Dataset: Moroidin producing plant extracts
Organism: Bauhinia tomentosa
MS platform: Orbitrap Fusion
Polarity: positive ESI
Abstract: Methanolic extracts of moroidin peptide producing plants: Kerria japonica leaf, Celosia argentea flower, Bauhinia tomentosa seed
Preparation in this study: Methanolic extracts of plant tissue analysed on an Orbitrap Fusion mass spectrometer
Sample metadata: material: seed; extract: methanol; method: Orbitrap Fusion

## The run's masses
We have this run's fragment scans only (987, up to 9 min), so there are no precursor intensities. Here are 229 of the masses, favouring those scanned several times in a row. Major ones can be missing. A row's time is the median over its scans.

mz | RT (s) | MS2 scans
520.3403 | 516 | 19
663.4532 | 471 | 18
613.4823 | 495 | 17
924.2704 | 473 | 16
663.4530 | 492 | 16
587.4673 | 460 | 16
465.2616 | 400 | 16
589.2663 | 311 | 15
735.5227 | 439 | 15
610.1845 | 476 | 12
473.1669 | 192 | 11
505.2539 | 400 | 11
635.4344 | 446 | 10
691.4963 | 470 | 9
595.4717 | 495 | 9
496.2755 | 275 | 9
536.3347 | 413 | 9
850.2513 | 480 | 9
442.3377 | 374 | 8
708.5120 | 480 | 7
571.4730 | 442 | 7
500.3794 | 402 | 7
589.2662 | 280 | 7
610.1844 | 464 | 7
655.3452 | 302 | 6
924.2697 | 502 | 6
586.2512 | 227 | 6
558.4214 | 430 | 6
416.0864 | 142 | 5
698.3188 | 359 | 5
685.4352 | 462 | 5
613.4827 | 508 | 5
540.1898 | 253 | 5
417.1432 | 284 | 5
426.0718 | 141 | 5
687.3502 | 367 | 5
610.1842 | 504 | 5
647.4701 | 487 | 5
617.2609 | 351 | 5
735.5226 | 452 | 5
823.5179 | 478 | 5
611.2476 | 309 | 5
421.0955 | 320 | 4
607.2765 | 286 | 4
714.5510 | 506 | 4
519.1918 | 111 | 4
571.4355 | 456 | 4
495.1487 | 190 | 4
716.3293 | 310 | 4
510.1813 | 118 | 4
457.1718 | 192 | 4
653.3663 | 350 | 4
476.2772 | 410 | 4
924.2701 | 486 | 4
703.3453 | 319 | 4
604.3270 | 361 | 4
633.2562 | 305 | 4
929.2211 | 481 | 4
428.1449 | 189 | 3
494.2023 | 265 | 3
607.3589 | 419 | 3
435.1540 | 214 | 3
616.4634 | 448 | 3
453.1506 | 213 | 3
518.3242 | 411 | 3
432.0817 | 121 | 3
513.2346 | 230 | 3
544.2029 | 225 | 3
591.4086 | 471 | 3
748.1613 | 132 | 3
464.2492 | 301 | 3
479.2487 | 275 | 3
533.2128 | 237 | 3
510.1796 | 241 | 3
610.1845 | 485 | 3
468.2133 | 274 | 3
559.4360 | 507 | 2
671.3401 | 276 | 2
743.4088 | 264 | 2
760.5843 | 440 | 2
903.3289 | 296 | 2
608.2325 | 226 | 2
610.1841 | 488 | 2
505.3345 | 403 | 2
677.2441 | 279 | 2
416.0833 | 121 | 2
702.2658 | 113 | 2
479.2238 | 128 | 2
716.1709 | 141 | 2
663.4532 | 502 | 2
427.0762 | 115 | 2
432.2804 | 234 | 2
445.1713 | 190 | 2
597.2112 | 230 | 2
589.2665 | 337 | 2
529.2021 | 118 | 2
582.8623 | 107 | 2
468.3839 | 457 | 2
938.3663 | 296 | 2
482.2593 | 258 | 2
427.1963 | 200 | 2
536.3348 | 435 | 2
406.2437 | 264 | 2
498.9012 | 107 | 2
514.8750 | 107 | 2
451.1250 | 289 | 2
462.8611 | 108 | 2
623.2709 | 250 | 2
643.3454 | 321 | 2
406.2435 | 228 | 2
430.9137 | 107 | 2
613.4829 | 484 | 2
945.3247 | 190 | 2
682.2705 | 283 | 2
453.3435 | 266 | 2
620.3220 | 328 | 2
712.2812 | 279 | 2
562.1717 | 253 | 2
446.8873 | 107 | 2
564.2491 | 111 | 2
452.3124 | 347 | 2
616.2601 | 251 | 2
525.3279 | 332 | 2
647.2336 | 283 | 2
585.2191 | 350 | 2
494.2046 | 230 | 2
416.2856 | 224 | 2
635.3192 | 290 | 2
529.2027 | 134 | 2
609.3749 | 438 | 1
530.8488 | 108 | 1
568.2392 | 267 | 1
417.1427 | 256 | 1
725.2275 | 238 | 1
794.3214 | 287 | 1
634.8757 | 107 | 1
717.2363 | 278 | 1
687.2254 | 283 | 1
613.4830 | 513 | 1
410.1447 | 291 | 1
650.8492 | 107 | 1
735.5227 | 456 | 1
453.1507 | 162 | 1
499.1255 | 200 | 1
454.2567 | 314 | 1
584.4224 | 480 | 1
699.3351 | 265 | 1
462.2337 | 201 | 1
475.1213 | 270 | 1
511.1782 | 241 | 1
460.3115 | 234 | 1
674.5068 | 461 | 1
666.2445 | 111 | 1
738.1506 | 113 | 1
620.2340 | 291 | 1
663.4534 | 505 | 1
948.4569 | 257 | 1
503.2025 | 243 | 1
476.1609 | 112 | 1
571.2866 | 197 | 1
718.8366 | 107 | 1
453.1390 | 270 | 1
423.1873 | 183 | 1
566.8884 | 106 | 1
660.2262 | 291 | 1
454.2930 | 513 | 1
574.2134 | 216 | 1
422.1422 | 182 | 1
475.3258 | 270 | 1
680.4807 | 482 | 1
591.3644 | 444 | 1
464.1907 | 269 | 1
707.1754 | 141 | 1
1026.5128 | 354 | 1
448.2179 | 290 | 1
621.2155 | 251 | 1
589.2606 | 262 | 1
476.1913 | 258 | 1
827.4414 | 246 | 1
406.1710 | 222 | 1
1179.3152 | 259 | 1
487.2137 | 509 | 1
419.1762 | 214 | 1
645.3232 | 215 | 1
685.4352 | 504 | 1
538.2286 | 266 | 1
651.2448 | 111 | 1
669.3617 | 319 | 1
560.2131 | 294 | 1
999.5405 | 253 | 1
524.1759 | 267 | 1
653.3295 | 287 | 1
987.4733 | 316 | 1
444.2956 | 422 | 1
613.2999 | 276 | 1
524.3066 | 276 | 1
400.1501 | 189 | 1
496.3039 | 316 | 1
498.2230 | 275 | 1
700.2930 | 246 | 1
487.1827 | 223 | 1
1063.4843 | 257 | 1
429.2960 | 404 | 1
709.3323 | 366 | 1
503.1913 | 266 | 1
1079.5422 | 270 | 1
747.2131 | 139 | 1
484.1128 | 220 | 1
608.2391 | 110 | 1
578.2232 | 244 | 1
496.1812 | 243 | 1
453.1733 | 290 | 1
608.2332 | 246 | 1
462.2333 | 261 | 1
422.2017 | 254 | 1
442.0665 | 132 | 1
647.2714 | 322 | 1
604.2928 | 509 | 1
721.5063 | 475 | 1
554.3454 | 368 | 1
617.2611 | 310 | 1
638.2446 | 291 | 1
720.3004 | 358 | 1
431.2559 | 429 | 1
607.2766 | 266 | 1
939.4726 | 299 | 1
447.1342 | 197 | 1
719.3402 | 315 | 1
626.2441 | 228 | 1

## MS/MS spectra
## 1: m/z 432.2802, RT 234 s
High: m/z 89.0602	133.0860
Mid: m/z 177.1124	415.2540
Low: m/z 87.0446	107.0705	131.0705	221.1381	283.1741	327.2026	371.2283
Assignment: Likely Nonaethylene glycol, OCCOCCOCCOCCOCCOCCOCCOCCOCCO (C18H38O10, [M+NH4]+). Estimated probability 0.88. Class: Organooxygen compounds.
Annotated peaks: 415.2540 C18H39O10+; 371.2283 C16H35O9+ from *OCCOCCOCCOCCOCCOCCOCCOCCO; 177.1124 C8H17O4+ from *CCOCCOCCOCCO; 133.0860 C6H13O3+ from *CCOCCOCCO; 89.0602 C4H9O2+ from *CCOCCO; 87.0446 C4H7O2+
Ranked candidates for C18H38O10 [M+NH4]+: Nonaethylene glycol, OCCOCCOCCOCCOCCOCCOCCOCCOCCO: 0.88; not listed: 0.12

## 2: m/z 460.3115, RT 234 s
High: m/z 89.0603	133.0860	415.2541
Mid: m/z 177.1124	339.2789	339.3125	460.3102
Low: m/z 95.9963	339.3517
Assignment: [M+NH4]+ of C20H42O10; best candidate, uncertain: PEG-10EO, CCOCCOCCOCCOCCOCCOCCOCCOCCOCCO. Estimated probability 0.53. Class: Organooxygen compounds.
Annotated peaks: 460.3102 C20H46NO10+ (precursor); 415.2541 C18H39O10+; 177.1124 C8H17O4+; 133.0860 C6H13O3+; 89.0603 C4H9O2+
Ranked candidates for C20H42O10 [M+NH4]+: PEG-10EO, CCOCCOCCOCCOCCOCCOCCOCCOCCOCCO: 0.53; not listed: 0.47

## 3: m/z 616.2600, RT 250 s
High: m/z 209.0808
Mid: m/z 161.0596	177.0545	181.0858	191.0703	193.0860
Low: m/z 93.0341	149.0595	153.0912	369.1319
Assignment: Tentatively COc1cc(C=CCO)cc(OC)c1OC(CO)C(O)c1cc(OC)c(OC2OC(CO)C(O)C(O)C2O)c(OC)c1 or a related isomer (C28H38O14, [M+NH4]+). Estimated probability 0.52. Class: Lignan glycosides.
Annotated peaks: 209.0808 C11H13O4+; 193.0860 C11H13O3+; 191.0703 C11H11O3+; 181.0858 C10H13O3+; 177.0545 C10H9O3+; 161.0596 C10H9O2+; 153.0912 C9H13O2+; 149.0595 C9H9O2+
Ranked candidates for C28H38O14 [M+NH4]+: COc1cc(C=CCO)cc(OC)c1OC(CO)C(O)c1cc(OC)c(OC2OC(CO)C(O)C(O)C2O)c(OC)c1: 0.11; COc1cc(C(O)C(COC2OC(CO)C(O)C(O)C2O)Oc2c(OC)cc(C=CCO)cc2OC)cc(OC)c1O: 0.09; COc1cc(C(O)C(CO)Oc2c(OC)cc(C=CCOC3OC(CO)C(O)C(O)C3O)cc2OC)cc(OC)c1O: 0.04; COc1cc(C(O)C(COC2C(O)OC(CO)C(O)C2O)Oc2c(OC)cc(C=CCO)cc2OC)cc(OC)c1O: 0.03; not listed: 0.73

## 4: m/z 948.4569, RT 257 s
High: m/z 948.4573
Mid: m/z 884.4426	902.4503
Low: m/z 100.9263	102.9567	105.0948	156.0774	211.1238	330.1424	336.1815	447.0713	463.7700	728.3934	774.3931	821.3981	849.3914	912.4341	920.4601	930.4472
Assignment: Formula C45H61N11O12, ion [M+H]+. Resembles Moroidin-QLLVWSSH (CC(C)CC1NC(=O)C(NC(=O)C2CCC(=O)N2)C(C(C)C)c2ccc3c4c([nH]c3c2)-n2cnc(c2)CC(C(=O)O)NC(=O)C(CO)NC(=O)C(CO)NC(=O)C(C4)NC(=O)C(C(C)C)NC1=O) but not peak for peak; possibly an isomer.
Annotated peaks: 948.4573 C45H62N11O12+ (precursor); 930.4472 C45H60N11O11+; 912.4341 C45H58N11O10+; 902.4503 C44H60N11O10+; 884.4426 C44H58N11O9+; 849.3914 C40H53N10O11+; 330.1424 C13H16N9O2+; 211.1238 C14H15N2+; 156.0774 C6H10N3O2+

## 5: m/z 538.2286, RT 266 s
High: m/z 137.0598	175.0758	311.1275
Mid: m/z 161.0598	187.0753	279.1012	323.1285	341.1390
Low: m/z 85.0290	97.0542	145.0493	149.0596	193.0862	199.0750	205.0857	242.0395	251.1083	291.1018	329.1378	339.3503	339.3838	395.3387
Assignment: Tentatively COc1cc(C2Oc3c(OC)cc(C=CCO)cc3C2COC2OC(CO)C(O)C(O)C2O)ccc1O or a related isomer (C26H32O11, [M+NH4]+). Estimated probability 0.51. Class: 2-arylbenzofuran flavonoids.
Annotated peaks: 341.1390 C20H21O5+; 329.1378 C19H21O5+; 311.1275 C19H19O4+; 291.1018 C19H15O3+; 279.1012 C18H15O3+; 205.0857 C12H13O3+; 199.0750 C13H11O2+; 193.0862 C11H13O3+; 187.0753 C12H11O2+; 175.0758 C11H11O2+; 161.0598 C10H9O2+; 149.0596 C9H9O2+; 145.0493 C6H9O4+; 137.0598 C8H9O2+

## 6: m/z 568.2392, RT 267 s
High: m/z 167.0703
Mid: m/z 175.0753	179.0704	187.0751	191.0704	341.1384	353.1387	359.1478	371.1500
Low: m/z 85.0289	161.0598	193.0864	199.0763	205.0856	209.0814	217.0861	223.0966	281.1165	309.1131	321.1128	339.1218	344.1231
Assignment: Tentatively Scorzonoside, COc1cc(C2Oc3c(OC)cc(C=CCO)cc3C2CO)cc(OC)c1OC1OC(CO)C(O)C(O)C1O or a related isomer (C27H34O12, [M+NH4]+). Estimated probability 0.52. Class: 2-arylbenzofuran flavonoids.
Annotated peaks: 371.1500 C21H23O6+; 341.1384 C20H21O5+; 309.1131 C19H17O4+; 217.0861 C13H13O3+; 205.0856 C12H13O3+; 191.0704 C11H11O3+; 187.0751 C12H11O2+; 179.0704 C10H11O3+; 175.0753 C11H11O2+; 167.0703 C9H11O3+; 161.0598 C10H9O2+
Ranked candidates for C27H34O12 [M+NH4]+: Scorzonoside, COc1cc(C2Oc3c(OC)cc(C=CCO)cc3C2CO)cc(OC)c1OC1OC(CO)C(O)C(O)C1O: 0.13; COc1cc(C2Oc3c(OC)cc(C=CCO)cc3C2COC2OC(CO)C(O)C(O)C2O)cc(OC)c1O: 0.04; not listed: 0.83

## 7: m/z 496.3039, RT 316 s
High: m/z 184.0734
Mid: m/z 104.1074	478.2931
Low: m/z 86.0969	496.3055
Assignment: Probably PC 15:0, C23H46NO8P, as [M+H]+. Estimated probability 0.83.
Annotated peaks: 496.3055 C23H47NO8P+ (precursor); 478.2931 C23H45NO7P+; 184.0734 C5H15NO4P+; 104.1074 C5H14NO+

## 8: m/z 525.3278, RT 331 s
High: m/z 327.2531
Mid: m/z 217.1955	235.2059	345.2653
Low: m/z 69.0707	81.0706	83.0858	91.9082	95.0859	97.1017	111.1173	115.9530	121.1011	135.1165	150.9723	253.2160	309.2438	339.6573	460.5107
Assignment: A weak lead: MGMG 16:0;O2, C25H48O11, [M+H]+. Estimated probability 0.74.
Annotated peaks: 327.2531 C19H35O4+; 253.2160 C16H29O2+; 235.2059 C16H27O+; 217.1955 C16H25+; 121.1011 C9H13+; 97.1017 C7H13+; 83.0858 C6H11+

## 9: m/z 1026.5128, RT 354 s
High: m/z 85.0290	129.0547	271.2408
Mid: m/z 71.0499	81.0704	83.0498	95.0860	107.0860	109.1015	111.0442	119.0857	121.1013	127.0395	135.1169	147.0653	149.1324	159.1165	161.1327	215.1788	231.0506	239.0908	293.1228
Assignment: Tentatively C=CC(C)(CCC=C(C)CCC=C(C)CCC=C(C)COC1OC(COC(=O)CC(=O)O)C(OC2OC(C)C(O)C(O)C2O)C(O)C1O)OC1OC(CO)C(OC2OC(C)C(O)C(O)C2O)C(O)C1O or a related isomer (C47H76O23, [M+NH4]+). Estimated probability 0.52. Class: Prenol lipids.
Annotated peaks: 293.1228 C12H21O8+; 239.0908 C12H15O5+; 231.0506 C9H11O7+; 215.1788 C16H23+; 161.1327 C12H17+; 159.1165 C12H15+; 149.1324 C11H17+; 147.0653 C6H11O4+; 135.1169 C10H15+; 129.0547 C6H9O3+; 127.0395 C6H7O3+; 121.1013 C9H13+; 119.0857 C9H11+; 111.0442 C6H7O2+; 109.1015 C8H13+; 107.0860 C8H11+; 95.0860 C7H11+; 85.0290 C4H5O2+; 83.0498 C5H7O+; 81.0704 C6H9+; 71.0499 C4H7O+
Ranked candidates for C47H76O23 [M+NH4]+: C=CC(C)(CCC=C(C)CCC=C(C)CCC=C(C)COC1OC(COC(=O)CC(=O)O)C(OC2OC(C)C(O)C(O)C2O)C(O)C1O)OC1OC(CO)C(OC2OC(C)C(O)C(O)C2O)C(O)C1O: 0.40; Nicotianoside IV, C=CC(C)(CCC=C(C)CCC=C(C)CCC=C(C)COC1OC(CO)C(OC2OC(C)C(O)C(O)C2O)C(O)C1O)OC1OC(COC(=O)CC(=O)O)C(OC2OC(C)C(O)C(O)C2O)C(O)C1O: 0.14; not listed: 0.46

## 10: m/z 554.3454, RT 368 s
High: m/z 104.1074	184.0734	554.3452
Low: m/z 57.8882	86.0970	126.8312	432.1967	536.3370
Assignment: A weak lead: PC 18:0;O, C26H52NO9P, [M+H]+. Estimated probability 0.92.
Annotated peaks: 554.3452 C26H53NO9P+ (precursor); 184.0734 C5H15NO4P+; 104.1074 C5H14NO+; 86.0970 C5H12N+

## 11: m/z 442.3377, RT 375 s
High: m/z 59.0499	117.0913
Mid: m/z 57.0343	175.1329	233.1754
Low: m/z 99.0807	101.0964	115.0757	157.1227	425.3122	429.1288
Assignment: Likely PPG (7), CC(O)COC(C)COC(C)COC(C)COC(C)COC(C)COC(C)CO (C21H44O8, [M+NH4]+). Estimated probability 0.86. Class: Organooxygen compounds.
Annotated peaks: 425.3122 C21H45O8+; 233.1754 C12H25O4+; 175.1329 C9H19O3+; 117.0913 C6H13O2+; 115.0757 C6H11O2+; 99.0807 C6H11O+; 59.0499 C3H7O+; 57.0343 C3H5O+
Ranked candidates for C21H44O8 [M+NH4]+: PPG (7), CC(O)COC(C)COC(C)COC(C)COC(C)COC(C)COC(C)CO: 0.86; CC(O)COCC(C)OCC(C)OCC(C)OCC(C)OCC(C)OCC(C)O: 0.03; not listed: 0.11

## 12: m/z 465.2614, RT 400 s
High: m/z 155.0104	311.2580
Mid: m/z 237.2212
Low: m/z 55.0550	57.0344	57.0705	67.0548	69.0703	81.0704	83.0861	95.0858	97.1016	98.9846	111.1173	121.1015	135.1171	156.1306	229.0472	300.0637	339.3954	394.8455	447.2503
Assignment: A weak lead: LPG 16:1, C22H43O9P, [M+H-H2O]+. Estimated probability 0.61.
Annotated peaks: 447.2503 C22H40O7P+; 311.2580 C19H35O3+; 237.2212 C16H29O+; 229.0472 C6H14O7P+; 155.0104 C3H8O5P+; 98.9846 H4O4P+; 97.1016 C7H13+; 83.0861 C6H11+; 69.0703 C5H9+

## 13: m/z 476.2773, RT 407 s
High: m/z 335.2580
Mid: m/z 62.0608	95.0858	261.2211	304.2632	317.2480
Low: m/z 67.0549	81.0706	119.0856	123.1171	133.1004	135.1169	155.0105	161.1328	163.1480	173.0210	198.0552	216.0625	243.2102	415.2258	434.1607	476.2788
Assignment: lysophosphatidylethanolamine; LPE 18:3; C23H42NO7P; [M+H]+.
Annotated peaks: 476.2788 C23H43NO7P+ (precursor); 415.2258 C21H36O6P+; 335.2580 C21H35O3+; 317.2480 C21H33O2+; 304.2632 C20H34NO+; 261.2211 C18H29O+; 243.2102 C18H27+; 216.0625 C5H15NO6P+; 173.0210 C3H10O6P+; 163.1480 C12H19+; 161.1328 C12H17+; 155.0105 C3H8O5P+; 135.1169 C10H15+; 133.1004 C10H13+; 123.1171 C9H15+; 119.0856 C9H11+; 95.0858 C7H11+; 81.0706 C6H9+; 67.0549 C5H7+; 62.0608 C2H8NO+

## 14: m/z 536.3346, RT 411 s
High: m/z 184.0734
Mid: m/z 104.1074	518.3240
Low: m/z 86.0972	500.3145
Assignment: A weak lead: LPC 18:2;O, C26H50NO8P, [M+H]+. Estimated probability 0.95.
Annotated peaks: 518.3240 C26H49NO7P+; 500.3145 C26H47NO6P+; 184.0734 C5H15NO4P+; 104.1074 C5H14NO+

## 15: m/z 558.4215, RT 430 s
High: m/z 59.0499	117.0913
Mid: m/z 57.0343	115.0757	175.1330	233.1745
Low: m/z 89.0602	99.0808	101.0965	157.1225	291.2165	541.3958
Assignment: [M+NH4]+ of C27H56O10: PPG (9), CC(O)COC(C)COC(C)COC(C)COC(C)COC(C)COC(C)COC(C)COC(C)CO. Estimated probability 0.95. Class: Organooxygen compounds.
Annotated peaks: 233.1745 C12H25O4+; 175.1330 C9H19O3+; 117.0913 C6H13O2+; 115.0757 C6H11O2+; 99.0808 C6H11O+; 59.0499 C3H7O+; 57.0343 C3H5O+
Ranked candidates for C27H56O10 [M+NH4]+: PPG (9), CC(O)COC(C)COC(C)COC(C)COC(C)COC(C)COC(C)COC(C)COC(C)CO: 0.95; not listed: 0.05

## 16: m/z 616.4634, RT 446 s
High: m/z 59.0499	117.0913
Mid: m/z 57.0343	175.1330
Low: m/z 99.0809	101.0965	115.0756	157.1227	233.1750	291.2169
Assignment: Likely PPG (10), CC(O)COC(C)COC(C)COC(C)COC(C)COC(C)COC(C)COC(C)COC(C)COC(C)CO (C30H62O11, [M+NH4]+). Estimated probability 0.81. Class: Organooxygen compounds.
Annotated peaks: 233.1750 C12H25O4+; 175.1330 C9H19O3+; 117.0913 C6H13O2+; 115.0756 C6H11O2+; 101.0965 C6H13O+; 59.0499 C3H7O+; 57.0343 C3H5O+
Ranked candidates for C30H62O11 [M+NH4]+: PPG (10), CC(O)COC(C)COC(C)COC(C)COC(C)COC(C)COC(C)COC(C)COC(C)COC(C)CO: 0.81; CC(O)COC(C)COC(C)COC(C)COC(C)COCC(C)OCC(C)OCC(C)OCC(C)OCC(C)O: 0.06; not listed: 0.13

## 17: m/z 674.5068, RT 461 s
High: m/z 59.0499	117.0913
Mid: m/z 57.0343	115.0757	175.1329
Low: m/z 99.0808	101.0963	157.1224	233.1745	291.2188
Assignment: [M+NH4]+ of C33H68O12: PPG (11), CC(O)COC(C)COC(C)COC(C)COC(C)COC(C)COC(C)COC(C)COC(C)COC(C)COC(C)CO. Estimated probability 0.94. Class: Organooxygen compounds.
Annotated peaks: 233.1745 C12H25O4+; 175.1329 C9H19O3+; 117.0913 C6H13O2+; 115.0757 C6H11O2+; 101.0963 C6H13O+; 99.0808 C6H11O+; 59.0499 C3H7O+; 57.0343 C3H5O+
Ranked candidates for C33H68O12 [M+NH4]+: PPG (11), CC(O)COC(C)COC(C)COC(C)COC(C)COC(C)COC(C)COC(C)COC(C)COC(C)COC(C)CO: 0.94; not listed: 0.06

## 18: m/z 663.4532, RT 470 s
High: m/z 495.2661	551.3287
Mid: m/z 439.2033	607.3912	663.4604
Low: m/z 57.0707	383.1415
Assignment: Neutral formula C42H63O4P ([M+H]+); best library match Tris(2,4-di-tert-butylphenyl)phosphate, SMILES CC(C)(C)c1ccc(OP(=O)(Oc2ccc(C(C)(C)C)cc2C(C)(C)C)Oc2ccc(C(C)(C)C)cc2C(C)(C)C)c(C(C)(C)C)c1. Class: Organic phosphoric acids and derivatives.
Annotated peaks: 663.4604 C42H64O4P+ (precursor); 607.3912 C38H56O4P+; 551.3287 C34H48O4P+; 495.2661 C30H40O4P+; 439.2033 C26H32O4P+; 383.1415 C22H24O4P+

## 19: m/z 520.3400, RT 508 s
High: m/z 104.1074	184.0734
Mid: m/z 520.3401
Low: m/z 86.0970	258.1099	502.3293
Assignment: Level 3: LPC 18:2 | C26H50NO7P | [M+H]+.
Annotated peaks: 520.3401 C26H51NO7P+ (precursor); 502.3293 C26H49NO6P+; 184.0734 C5H15NO4P+; 104.1074 C5H14NO+; 86.0970 C5H12N+

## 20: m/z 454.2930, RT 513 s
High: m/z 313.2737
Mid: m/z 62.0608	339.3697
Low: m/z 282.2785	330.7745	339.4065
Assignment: LPE 16:0, C21H44NO7P, [M+H]+; lysophosphatidylethanolamine by its class-specific fragments.
Annotated peaks: 313.2737 C19H37O3+; 282.2785 C18H36NO+; 62.0608 C2H8NO+

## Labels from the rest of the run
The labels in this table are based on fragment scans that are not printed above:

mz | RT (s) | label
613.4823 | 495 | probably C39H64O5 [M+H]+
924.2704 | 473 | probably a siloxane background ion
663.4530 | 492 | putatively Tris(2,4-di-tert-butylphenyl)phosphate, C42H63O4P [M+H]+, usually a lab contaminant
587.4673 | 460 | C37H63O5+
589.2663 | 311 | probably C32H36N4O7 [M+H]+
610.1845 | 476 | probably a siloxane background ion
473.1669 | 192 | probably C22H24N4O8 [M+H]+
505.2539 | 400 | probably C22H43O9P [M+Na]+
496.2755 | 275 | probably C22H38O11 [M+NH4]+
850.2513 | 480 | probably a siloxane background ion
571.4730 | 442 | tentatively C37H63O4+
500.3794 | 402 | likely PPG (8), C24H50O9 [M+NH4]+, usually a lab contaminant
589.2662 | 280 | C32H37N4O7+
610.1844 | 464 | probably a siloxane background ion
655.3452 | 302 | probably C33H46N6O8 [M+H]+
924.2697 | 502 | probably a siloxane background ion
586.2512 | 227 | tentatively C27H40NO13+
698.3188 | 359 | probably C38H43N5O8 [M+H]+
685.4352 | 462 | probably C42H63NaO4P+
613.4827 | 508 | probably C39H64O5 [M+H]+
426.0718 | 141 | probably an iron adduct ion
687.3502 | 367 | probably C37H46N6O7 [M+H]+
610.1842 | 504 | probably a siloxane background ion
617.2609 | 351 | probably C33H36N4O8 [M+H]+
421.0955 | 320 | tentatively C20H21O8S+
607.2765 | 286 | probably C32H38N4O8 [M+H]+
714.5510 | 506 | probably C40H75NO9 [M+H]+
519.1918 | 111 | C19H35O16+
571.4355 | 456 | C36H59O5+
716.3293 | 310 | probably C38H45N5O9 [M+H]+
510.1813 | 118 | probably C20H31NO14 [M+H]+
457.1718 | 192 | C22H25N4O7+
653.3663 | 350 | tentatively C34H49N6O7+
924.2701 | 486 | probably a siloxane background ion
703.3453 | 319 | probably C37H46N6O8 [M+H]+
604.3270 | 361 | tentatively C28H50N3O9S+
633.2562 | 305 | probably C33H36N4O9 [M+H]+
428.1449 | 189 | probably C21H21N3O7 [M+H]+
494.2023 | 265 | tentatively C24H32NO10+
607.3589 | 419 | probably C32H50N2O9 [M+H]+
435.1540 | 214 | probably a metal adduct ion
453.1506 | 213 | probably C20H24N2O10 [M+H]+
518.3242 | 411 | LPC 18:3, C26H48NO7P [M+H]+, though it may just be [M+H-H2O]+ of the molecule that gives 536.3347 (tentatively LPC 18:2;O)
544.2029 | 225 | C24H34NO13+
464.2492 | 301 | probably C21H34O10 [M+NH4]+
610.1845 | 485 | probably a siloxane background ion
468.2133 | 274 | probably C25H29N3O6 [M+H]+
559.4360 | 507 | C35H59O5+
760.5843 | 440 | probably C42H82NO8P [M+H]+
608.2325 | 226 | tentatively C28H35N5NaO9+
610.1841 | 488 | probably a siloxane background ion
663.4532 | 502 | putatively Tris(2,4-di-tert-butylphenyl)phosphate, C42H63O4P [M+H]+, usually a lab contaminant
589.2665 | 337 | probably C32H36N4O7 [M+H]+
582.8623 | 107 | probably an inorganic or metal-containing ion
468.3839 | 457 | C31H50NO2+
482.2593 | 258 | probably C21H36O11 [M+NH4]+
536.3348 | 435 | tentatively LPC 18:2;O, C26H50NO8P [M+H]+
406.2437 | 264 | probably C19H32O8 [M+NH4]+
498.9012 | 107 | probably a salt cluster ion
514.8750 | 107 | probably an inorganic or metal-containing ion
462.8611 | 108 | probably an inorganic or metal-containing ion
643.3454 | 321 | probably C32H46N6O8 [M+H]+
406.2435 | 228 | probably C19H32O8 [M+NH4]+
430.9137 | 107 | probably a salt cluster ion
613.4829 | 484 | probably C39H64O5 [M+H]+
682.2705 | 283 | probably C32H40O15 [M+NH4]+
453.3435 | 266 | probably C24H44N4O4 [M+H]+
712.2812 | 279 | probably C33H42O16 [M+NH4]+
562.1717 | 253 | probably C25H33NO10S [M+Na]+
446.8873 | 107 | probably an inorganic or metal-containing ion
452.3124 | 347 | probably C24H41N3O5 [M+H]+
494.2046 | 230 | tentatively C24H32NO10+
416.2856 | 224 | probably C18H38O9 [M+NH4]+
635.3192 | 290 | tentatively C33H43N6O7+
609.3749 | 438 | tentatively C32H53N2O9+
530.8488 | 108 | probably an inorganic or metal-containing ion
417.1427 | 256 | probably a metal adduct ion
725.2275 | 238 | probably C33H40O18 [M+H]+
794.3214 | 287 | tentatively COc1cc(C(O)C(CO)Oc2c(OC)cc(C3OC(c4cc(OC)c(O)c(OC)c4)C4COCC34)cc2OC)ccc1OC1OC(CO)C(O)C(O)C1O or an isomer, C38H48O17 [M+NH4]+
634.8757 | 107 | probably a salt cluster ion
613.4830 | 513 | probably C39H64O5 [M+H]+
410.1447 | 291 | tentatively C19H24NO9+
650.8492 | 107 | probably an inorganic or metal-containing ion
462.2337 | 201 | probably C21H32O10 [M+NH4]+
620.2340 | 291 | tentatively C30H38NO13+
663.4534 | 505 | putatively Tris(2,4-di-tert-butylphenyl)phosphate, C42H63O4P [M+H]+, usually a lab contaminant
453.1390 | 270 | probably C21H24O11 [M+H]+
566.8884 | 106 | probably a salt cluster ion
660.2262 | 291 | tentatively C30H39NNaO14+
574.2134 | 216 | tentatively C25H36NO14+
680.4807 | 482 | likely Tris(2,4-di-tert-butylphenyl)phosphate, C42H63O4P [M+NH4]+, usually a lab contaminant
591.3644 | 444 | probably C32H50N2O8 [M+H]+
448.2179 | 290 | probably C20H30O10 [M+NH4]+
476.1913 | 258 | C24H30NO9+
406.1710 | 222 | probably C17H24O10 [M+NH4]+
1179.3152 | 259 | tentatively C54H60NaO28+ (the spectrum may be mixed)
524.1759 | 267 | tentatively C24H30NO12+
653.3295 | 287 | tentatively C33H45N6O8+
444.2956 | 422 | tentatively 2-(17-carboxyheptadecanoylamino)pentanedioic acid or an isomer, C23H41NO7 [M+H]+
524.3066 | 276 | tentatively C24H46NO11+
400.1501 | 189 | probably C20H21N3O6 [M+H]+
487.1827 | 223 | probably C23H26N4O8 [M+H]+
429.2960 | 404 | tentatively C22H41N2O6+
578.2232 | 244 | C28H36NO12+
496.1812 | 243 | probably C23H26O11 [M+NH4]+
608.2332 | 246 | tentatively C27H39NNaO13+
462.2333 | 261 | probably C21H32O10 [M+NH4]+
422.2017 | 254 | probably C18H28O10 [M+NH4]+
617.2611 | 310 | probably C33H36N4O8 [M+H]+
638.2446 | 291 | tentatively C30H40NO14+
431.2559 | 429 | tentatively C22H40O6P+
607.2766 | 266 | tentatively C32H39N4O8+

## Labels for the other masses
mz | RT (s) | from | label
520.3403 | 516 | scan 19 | LPC 18:2, C26H50NO7P [M+H]+
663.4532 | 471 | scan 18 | putatively Tris(2,4-di-tert-butylphenyl)phosphate, C42H63O4P [M+H]+, usually a lab contaminant
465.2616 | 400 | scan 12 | tentatively LPG 16:1, C22H43O9P [M+H-H2O]+
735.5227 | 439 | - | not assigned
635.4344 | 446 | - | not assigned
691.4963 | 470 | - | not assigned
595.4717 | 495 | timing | probably [M+H-H2O]+ of the molecule that gives 613.4823 (C39H64O5)
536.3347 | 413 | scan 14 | tentatively LPC 18:2;O, C26H50NO8P [M+H]+
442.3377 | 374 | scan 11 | likely PPG (7), C21H44O8 [M+NH4]+, usually a lab contaminant
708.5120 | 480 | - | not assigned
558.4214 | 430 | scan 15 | PPG (9), C27H56O10 [M+NH4]+, usually a lab contaminant
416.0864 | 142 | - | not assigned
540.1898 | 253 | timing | probably [M+H]+ of the molecule that gives 562.1717 (C25H33NO10S)
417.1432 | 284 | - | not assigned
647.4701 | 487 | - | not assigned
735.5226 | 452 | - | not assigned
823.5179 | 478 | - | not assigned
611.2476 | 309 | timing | probably [M+Na]+ of the molecule that gives 589.2663 (C32H36N4O7)
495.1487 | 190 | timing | probably [M+Na]+ of the molecule that gives 473.1669 (C22H24N4O8)
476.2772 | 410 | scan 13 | LPE 18:3, C23H42NO7P [M+H]+
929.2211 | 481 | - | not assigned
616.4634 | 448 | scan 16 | likely PPG (10), C30H62O11 [M+NH4]+, usually a lab contaminant
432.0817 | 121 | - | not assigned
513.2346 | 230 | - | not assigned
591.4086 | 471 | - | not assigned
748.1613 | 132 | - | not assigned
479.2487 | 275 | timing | probably [M+H]+ of the molecule that gives 496.2755 (C22H38O11)
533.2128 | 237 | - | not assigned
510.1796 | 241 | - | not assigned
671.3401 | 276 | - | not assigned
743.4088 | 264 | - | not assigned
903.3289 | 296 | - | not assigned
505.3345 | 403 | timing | probably [M+Na]+ of the molecule that gives 500.3794 (likely PPG (8)), usually a lab contaminant
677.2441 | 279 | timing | probably [M+H-H2O]+ of the molecule that gives 712.2812 (C33H42O16)
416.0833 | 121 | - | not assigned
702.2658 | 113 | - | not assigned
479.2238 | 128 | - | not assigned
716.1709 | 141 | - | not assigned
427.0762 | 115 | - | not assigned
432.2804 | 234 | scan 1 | likely Nonaethylene glycol, C18H38O10 [M+NH4]+, usually a lab contaminant
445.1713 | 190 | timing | probably [M+NH4]+ of the molecule that gives 428.1449 (C21H21N3O7)
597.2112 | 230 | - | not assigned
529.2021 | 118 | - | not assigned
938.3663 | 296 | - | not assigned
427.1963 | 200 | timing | probably [M+H-H2O]+ of the molecule that gives 462.2337 (C21H32O10)
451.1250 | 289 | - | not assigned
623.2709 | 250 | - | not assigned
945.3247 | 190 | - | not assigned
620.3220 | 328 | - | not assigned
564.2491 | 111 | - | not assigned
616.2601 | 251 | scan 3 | tentatively COc1cc(C=CCO)cc(OC)c1OC(CO)C(O)c1cc(OC)c(OC2OC(CO)C(O)C(O)C2O)c(OC)c1 or an isomer, C28H38O14 [M+NH4]+
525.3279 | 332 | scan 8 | tentatively MGMG 16:0;O2, C25H48O11 [M+H]+
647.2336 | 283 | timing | probably [M+H-H2O]+ of the molecule that gives 682.2705 (C32H40O15)
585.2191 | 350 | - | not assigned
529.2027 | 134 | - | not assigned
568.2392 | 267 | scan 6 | tentatively Scorzonoside or an isomer, C27H34O12 [M+NH4]+
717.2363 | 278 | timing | probably [M+Na]+ of the molecule that gives 712.2812 (C33H42O16)
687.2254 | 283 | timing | probably [M+Na]+ of the molecule that gives 682.2705 (C32H40O15)
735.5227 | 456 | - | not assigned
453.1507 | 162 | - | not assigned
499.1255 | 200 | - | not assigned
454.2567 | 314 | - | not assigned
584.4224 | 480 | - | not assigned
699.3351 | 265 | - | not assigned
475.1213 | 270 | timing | probably [M+Na]+ of the molecule that gives 453.1390 (C21H24O11)
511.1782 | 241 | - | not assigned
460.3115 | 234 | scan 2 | tentatively PEG-10EO, C20H42O10 [M+NH4]+, usually a lab contaminant
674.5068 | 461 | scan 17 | PPG (11), C33H68O12 [M+NH4]+, usually a lab contaminant
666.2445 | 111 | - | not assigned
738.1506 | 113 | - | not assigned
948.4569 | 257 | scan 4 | tentatively Moroidin-QLLVWSSH or an isomer, C45H61N11O12 [M+H]+
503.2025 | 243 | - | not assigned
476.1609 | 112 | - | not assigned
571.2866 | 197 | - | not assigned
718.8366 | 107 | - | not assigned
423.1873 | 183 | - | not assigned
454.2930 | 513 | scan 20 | LPE 16:0, C21H44NO7P [M+H]+
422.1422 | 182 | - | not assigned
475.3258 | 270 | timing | probably [M+Na]+ of the molecule that gives 453.3435 (C24H44N4O4)
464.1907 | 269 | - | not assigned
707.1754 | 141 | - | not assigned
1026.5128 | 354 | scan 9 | tentatively C=CC(C)(CCC=C(C)CCC=C(C)CCC=C(C)COC1OC(COC(=O)CC(=O)O)C(OC2OC(C)C(O)C(O)C2O)C(O)C1O)OC1OC(CO)C(OC2OC(C)C(O)C(O)C2O)C(O)C1O or an isomer, C47H76O23 [M+NH4]+
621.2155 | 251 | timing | probably [M+Na]+ of the molecule that gives 616.2601 (C28H38O14)
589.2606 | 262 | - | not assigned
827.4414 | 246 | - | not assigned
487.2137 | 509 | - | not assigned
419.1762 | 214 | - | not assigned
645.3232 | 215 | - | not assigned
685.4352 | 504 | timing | probably [M+Na]+ of the molecule that gives 663.4532 (putatively Tris(2,4-di-tert-butylphenyl)phosphate), usually a lab contaminant
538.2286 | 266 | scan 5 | tentatively COc1cc(C2Oc3c(OC)cc(C=CCO)cc3C2COC2OC(CO)C(O)C(O)C2O)ccc1O or an isomer, C26H32O11 [M+NH4]+
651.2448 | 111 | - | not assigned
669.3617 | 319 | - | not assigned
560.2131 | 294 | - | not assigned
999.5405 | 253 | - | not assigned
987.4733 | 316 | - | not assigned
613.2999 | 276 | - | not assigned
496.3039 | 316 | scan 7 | likely PC 15:0, C23H46NO8P [M+H]+
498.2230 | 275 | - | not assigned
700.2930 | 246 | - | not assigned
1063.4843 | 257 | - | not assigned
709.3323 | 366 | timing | probably [M+Na]+ of the molecule that gives 687.3502 (C37H46N6O7)
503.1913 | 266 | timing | probably [M+H-H2O]+ of the molecule that gives 538.2286 (C26H32O11)
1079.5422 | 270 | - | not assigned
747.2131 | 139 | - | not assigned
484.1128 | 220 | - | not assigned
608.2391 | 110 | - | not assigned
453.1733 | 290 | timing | probably [M+Na]+ of the molecule that gives 448.2179 (C20H30O10)
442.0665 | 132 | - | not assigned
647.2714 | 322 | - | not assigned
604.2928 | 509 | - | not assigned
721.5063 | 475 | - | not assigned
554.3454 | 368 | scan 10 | tentatively PC 18:0;O, C26H52NO9P [M+H]+
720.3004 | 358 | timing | probably [M+Na]+ of the molecule that gives 698.3188 (C38H43N5O8)
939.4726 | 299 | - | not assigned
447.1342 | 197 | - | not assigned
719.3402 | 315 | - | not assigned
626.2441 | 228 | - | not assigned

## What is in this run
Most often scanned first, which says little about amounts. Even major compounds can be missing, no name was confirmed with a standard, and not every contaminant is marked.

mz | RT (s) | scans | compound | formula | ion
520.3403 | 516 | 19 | LPC 18:2 | C26H50NO7P | [M+H]+
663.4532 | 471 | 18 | putatively Tris(2,4-di-tert-butylphenyl)phosphate, usually a lab contaminant | C42H63O4P | [M+H]+
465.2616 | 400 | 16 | tentatively LPG 16:1 | C22H43O9P | [M+H-H2O]+
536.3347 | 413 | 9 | tentatively LPC 18:2;O | C26H50NO8P | [M+H]+
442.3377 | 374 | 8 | likely PPG (7), usually a lab contaminant | C21H44O8 | [M+NH4]+
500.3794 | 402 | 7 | likely PPG (8), usually a lab contaminant | C24H50O9 | [M+NH4]+
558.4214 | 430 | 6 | PPG (9), usually a lab contaminant | C27H56O10 | [M+NH4]+
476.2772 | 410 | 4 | LPE 18:3 | C23H42NO7P | [M+H]+
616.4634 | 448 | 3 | likely PPG (10), usually a lab contaminant | C30H62O11 | [M+NH4]+
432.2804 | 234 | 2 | likely Nonaethylene glycol, usually a lab contaminant | C18H38O10 | [M+NH4]+
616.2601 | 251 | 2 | tentatively COc1cc(C=CCO)cc(OC)c1OC(CO)C(O)c1cc(OC)c(OC2OC(CO)C(O)C(O)C2O)c(OC)c1 or an isomer | C28H38O14 | [M+NH4]+
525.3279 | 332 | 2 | tentatively MGMG 16:0;O2 | C25H48O11 | [M+H]+
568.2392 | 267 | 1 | tentatively Scorzonoside or an isomer | C27H34O12 | [M+NH4]+
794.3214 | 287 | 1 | tentatively COc1cc(C(O)C(CO)Oc2c(OC)cc(C3OC(c4cc(OC)c(O)c(OC)c4)C4COCC34)cc2OC)ccc1OC1OC(CO)C(O)C(O)C1O or an isomer | C38H48O17 | [M+NH4]+
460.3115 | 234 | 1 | tentatively PEG-10EO, usually a lab contaminant | C20H42O10 | [M+NH4]+
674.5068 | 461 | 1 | PPG (11), usually a lab contaminant | C33H68O12 | [M+NH4]+
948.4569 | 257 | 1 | tentatively Moroidin-QLLVWSSH or an isomer | C45H61N11O12 | [M+H]+
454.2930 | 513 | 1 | LPE 16:0 | C21H44NO7P | [M+H]+
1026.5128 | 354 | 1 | tentatively C=CC(C)(CCC=C(C)CCC=C(C)CCC=C(C)COC1OC(COC(=O)CC(=O)O)C(OC2OC(C)C(O)C(O)C2O)C(O)C1O)OC1OC(CO)C(OC2OC(C)C(O)C(O)C2O)C(O)C1O or an isomer | C47H76O23 | [M+NH4]+
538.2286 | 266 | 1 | tentatively COc1cc(C2Oc3c(OC)cc(C=CCO)cc3C2COC2OC(CO)C(O)C(O)C2O)ccc1O or an isomer | C26H32O11 | [M+NH4]+
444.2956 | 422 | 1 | tentatively 2-(17-carboxyheptadecanoylamino)pentanedioic acid or an isomer | C23H41NO7 | [M+H]+
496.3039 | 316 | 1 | likely PC 15:0 | C23H46NO8P | [M+H]+
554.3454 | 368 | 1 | tentatively PC 18:0;O | C26H52NO9P | [M+H]+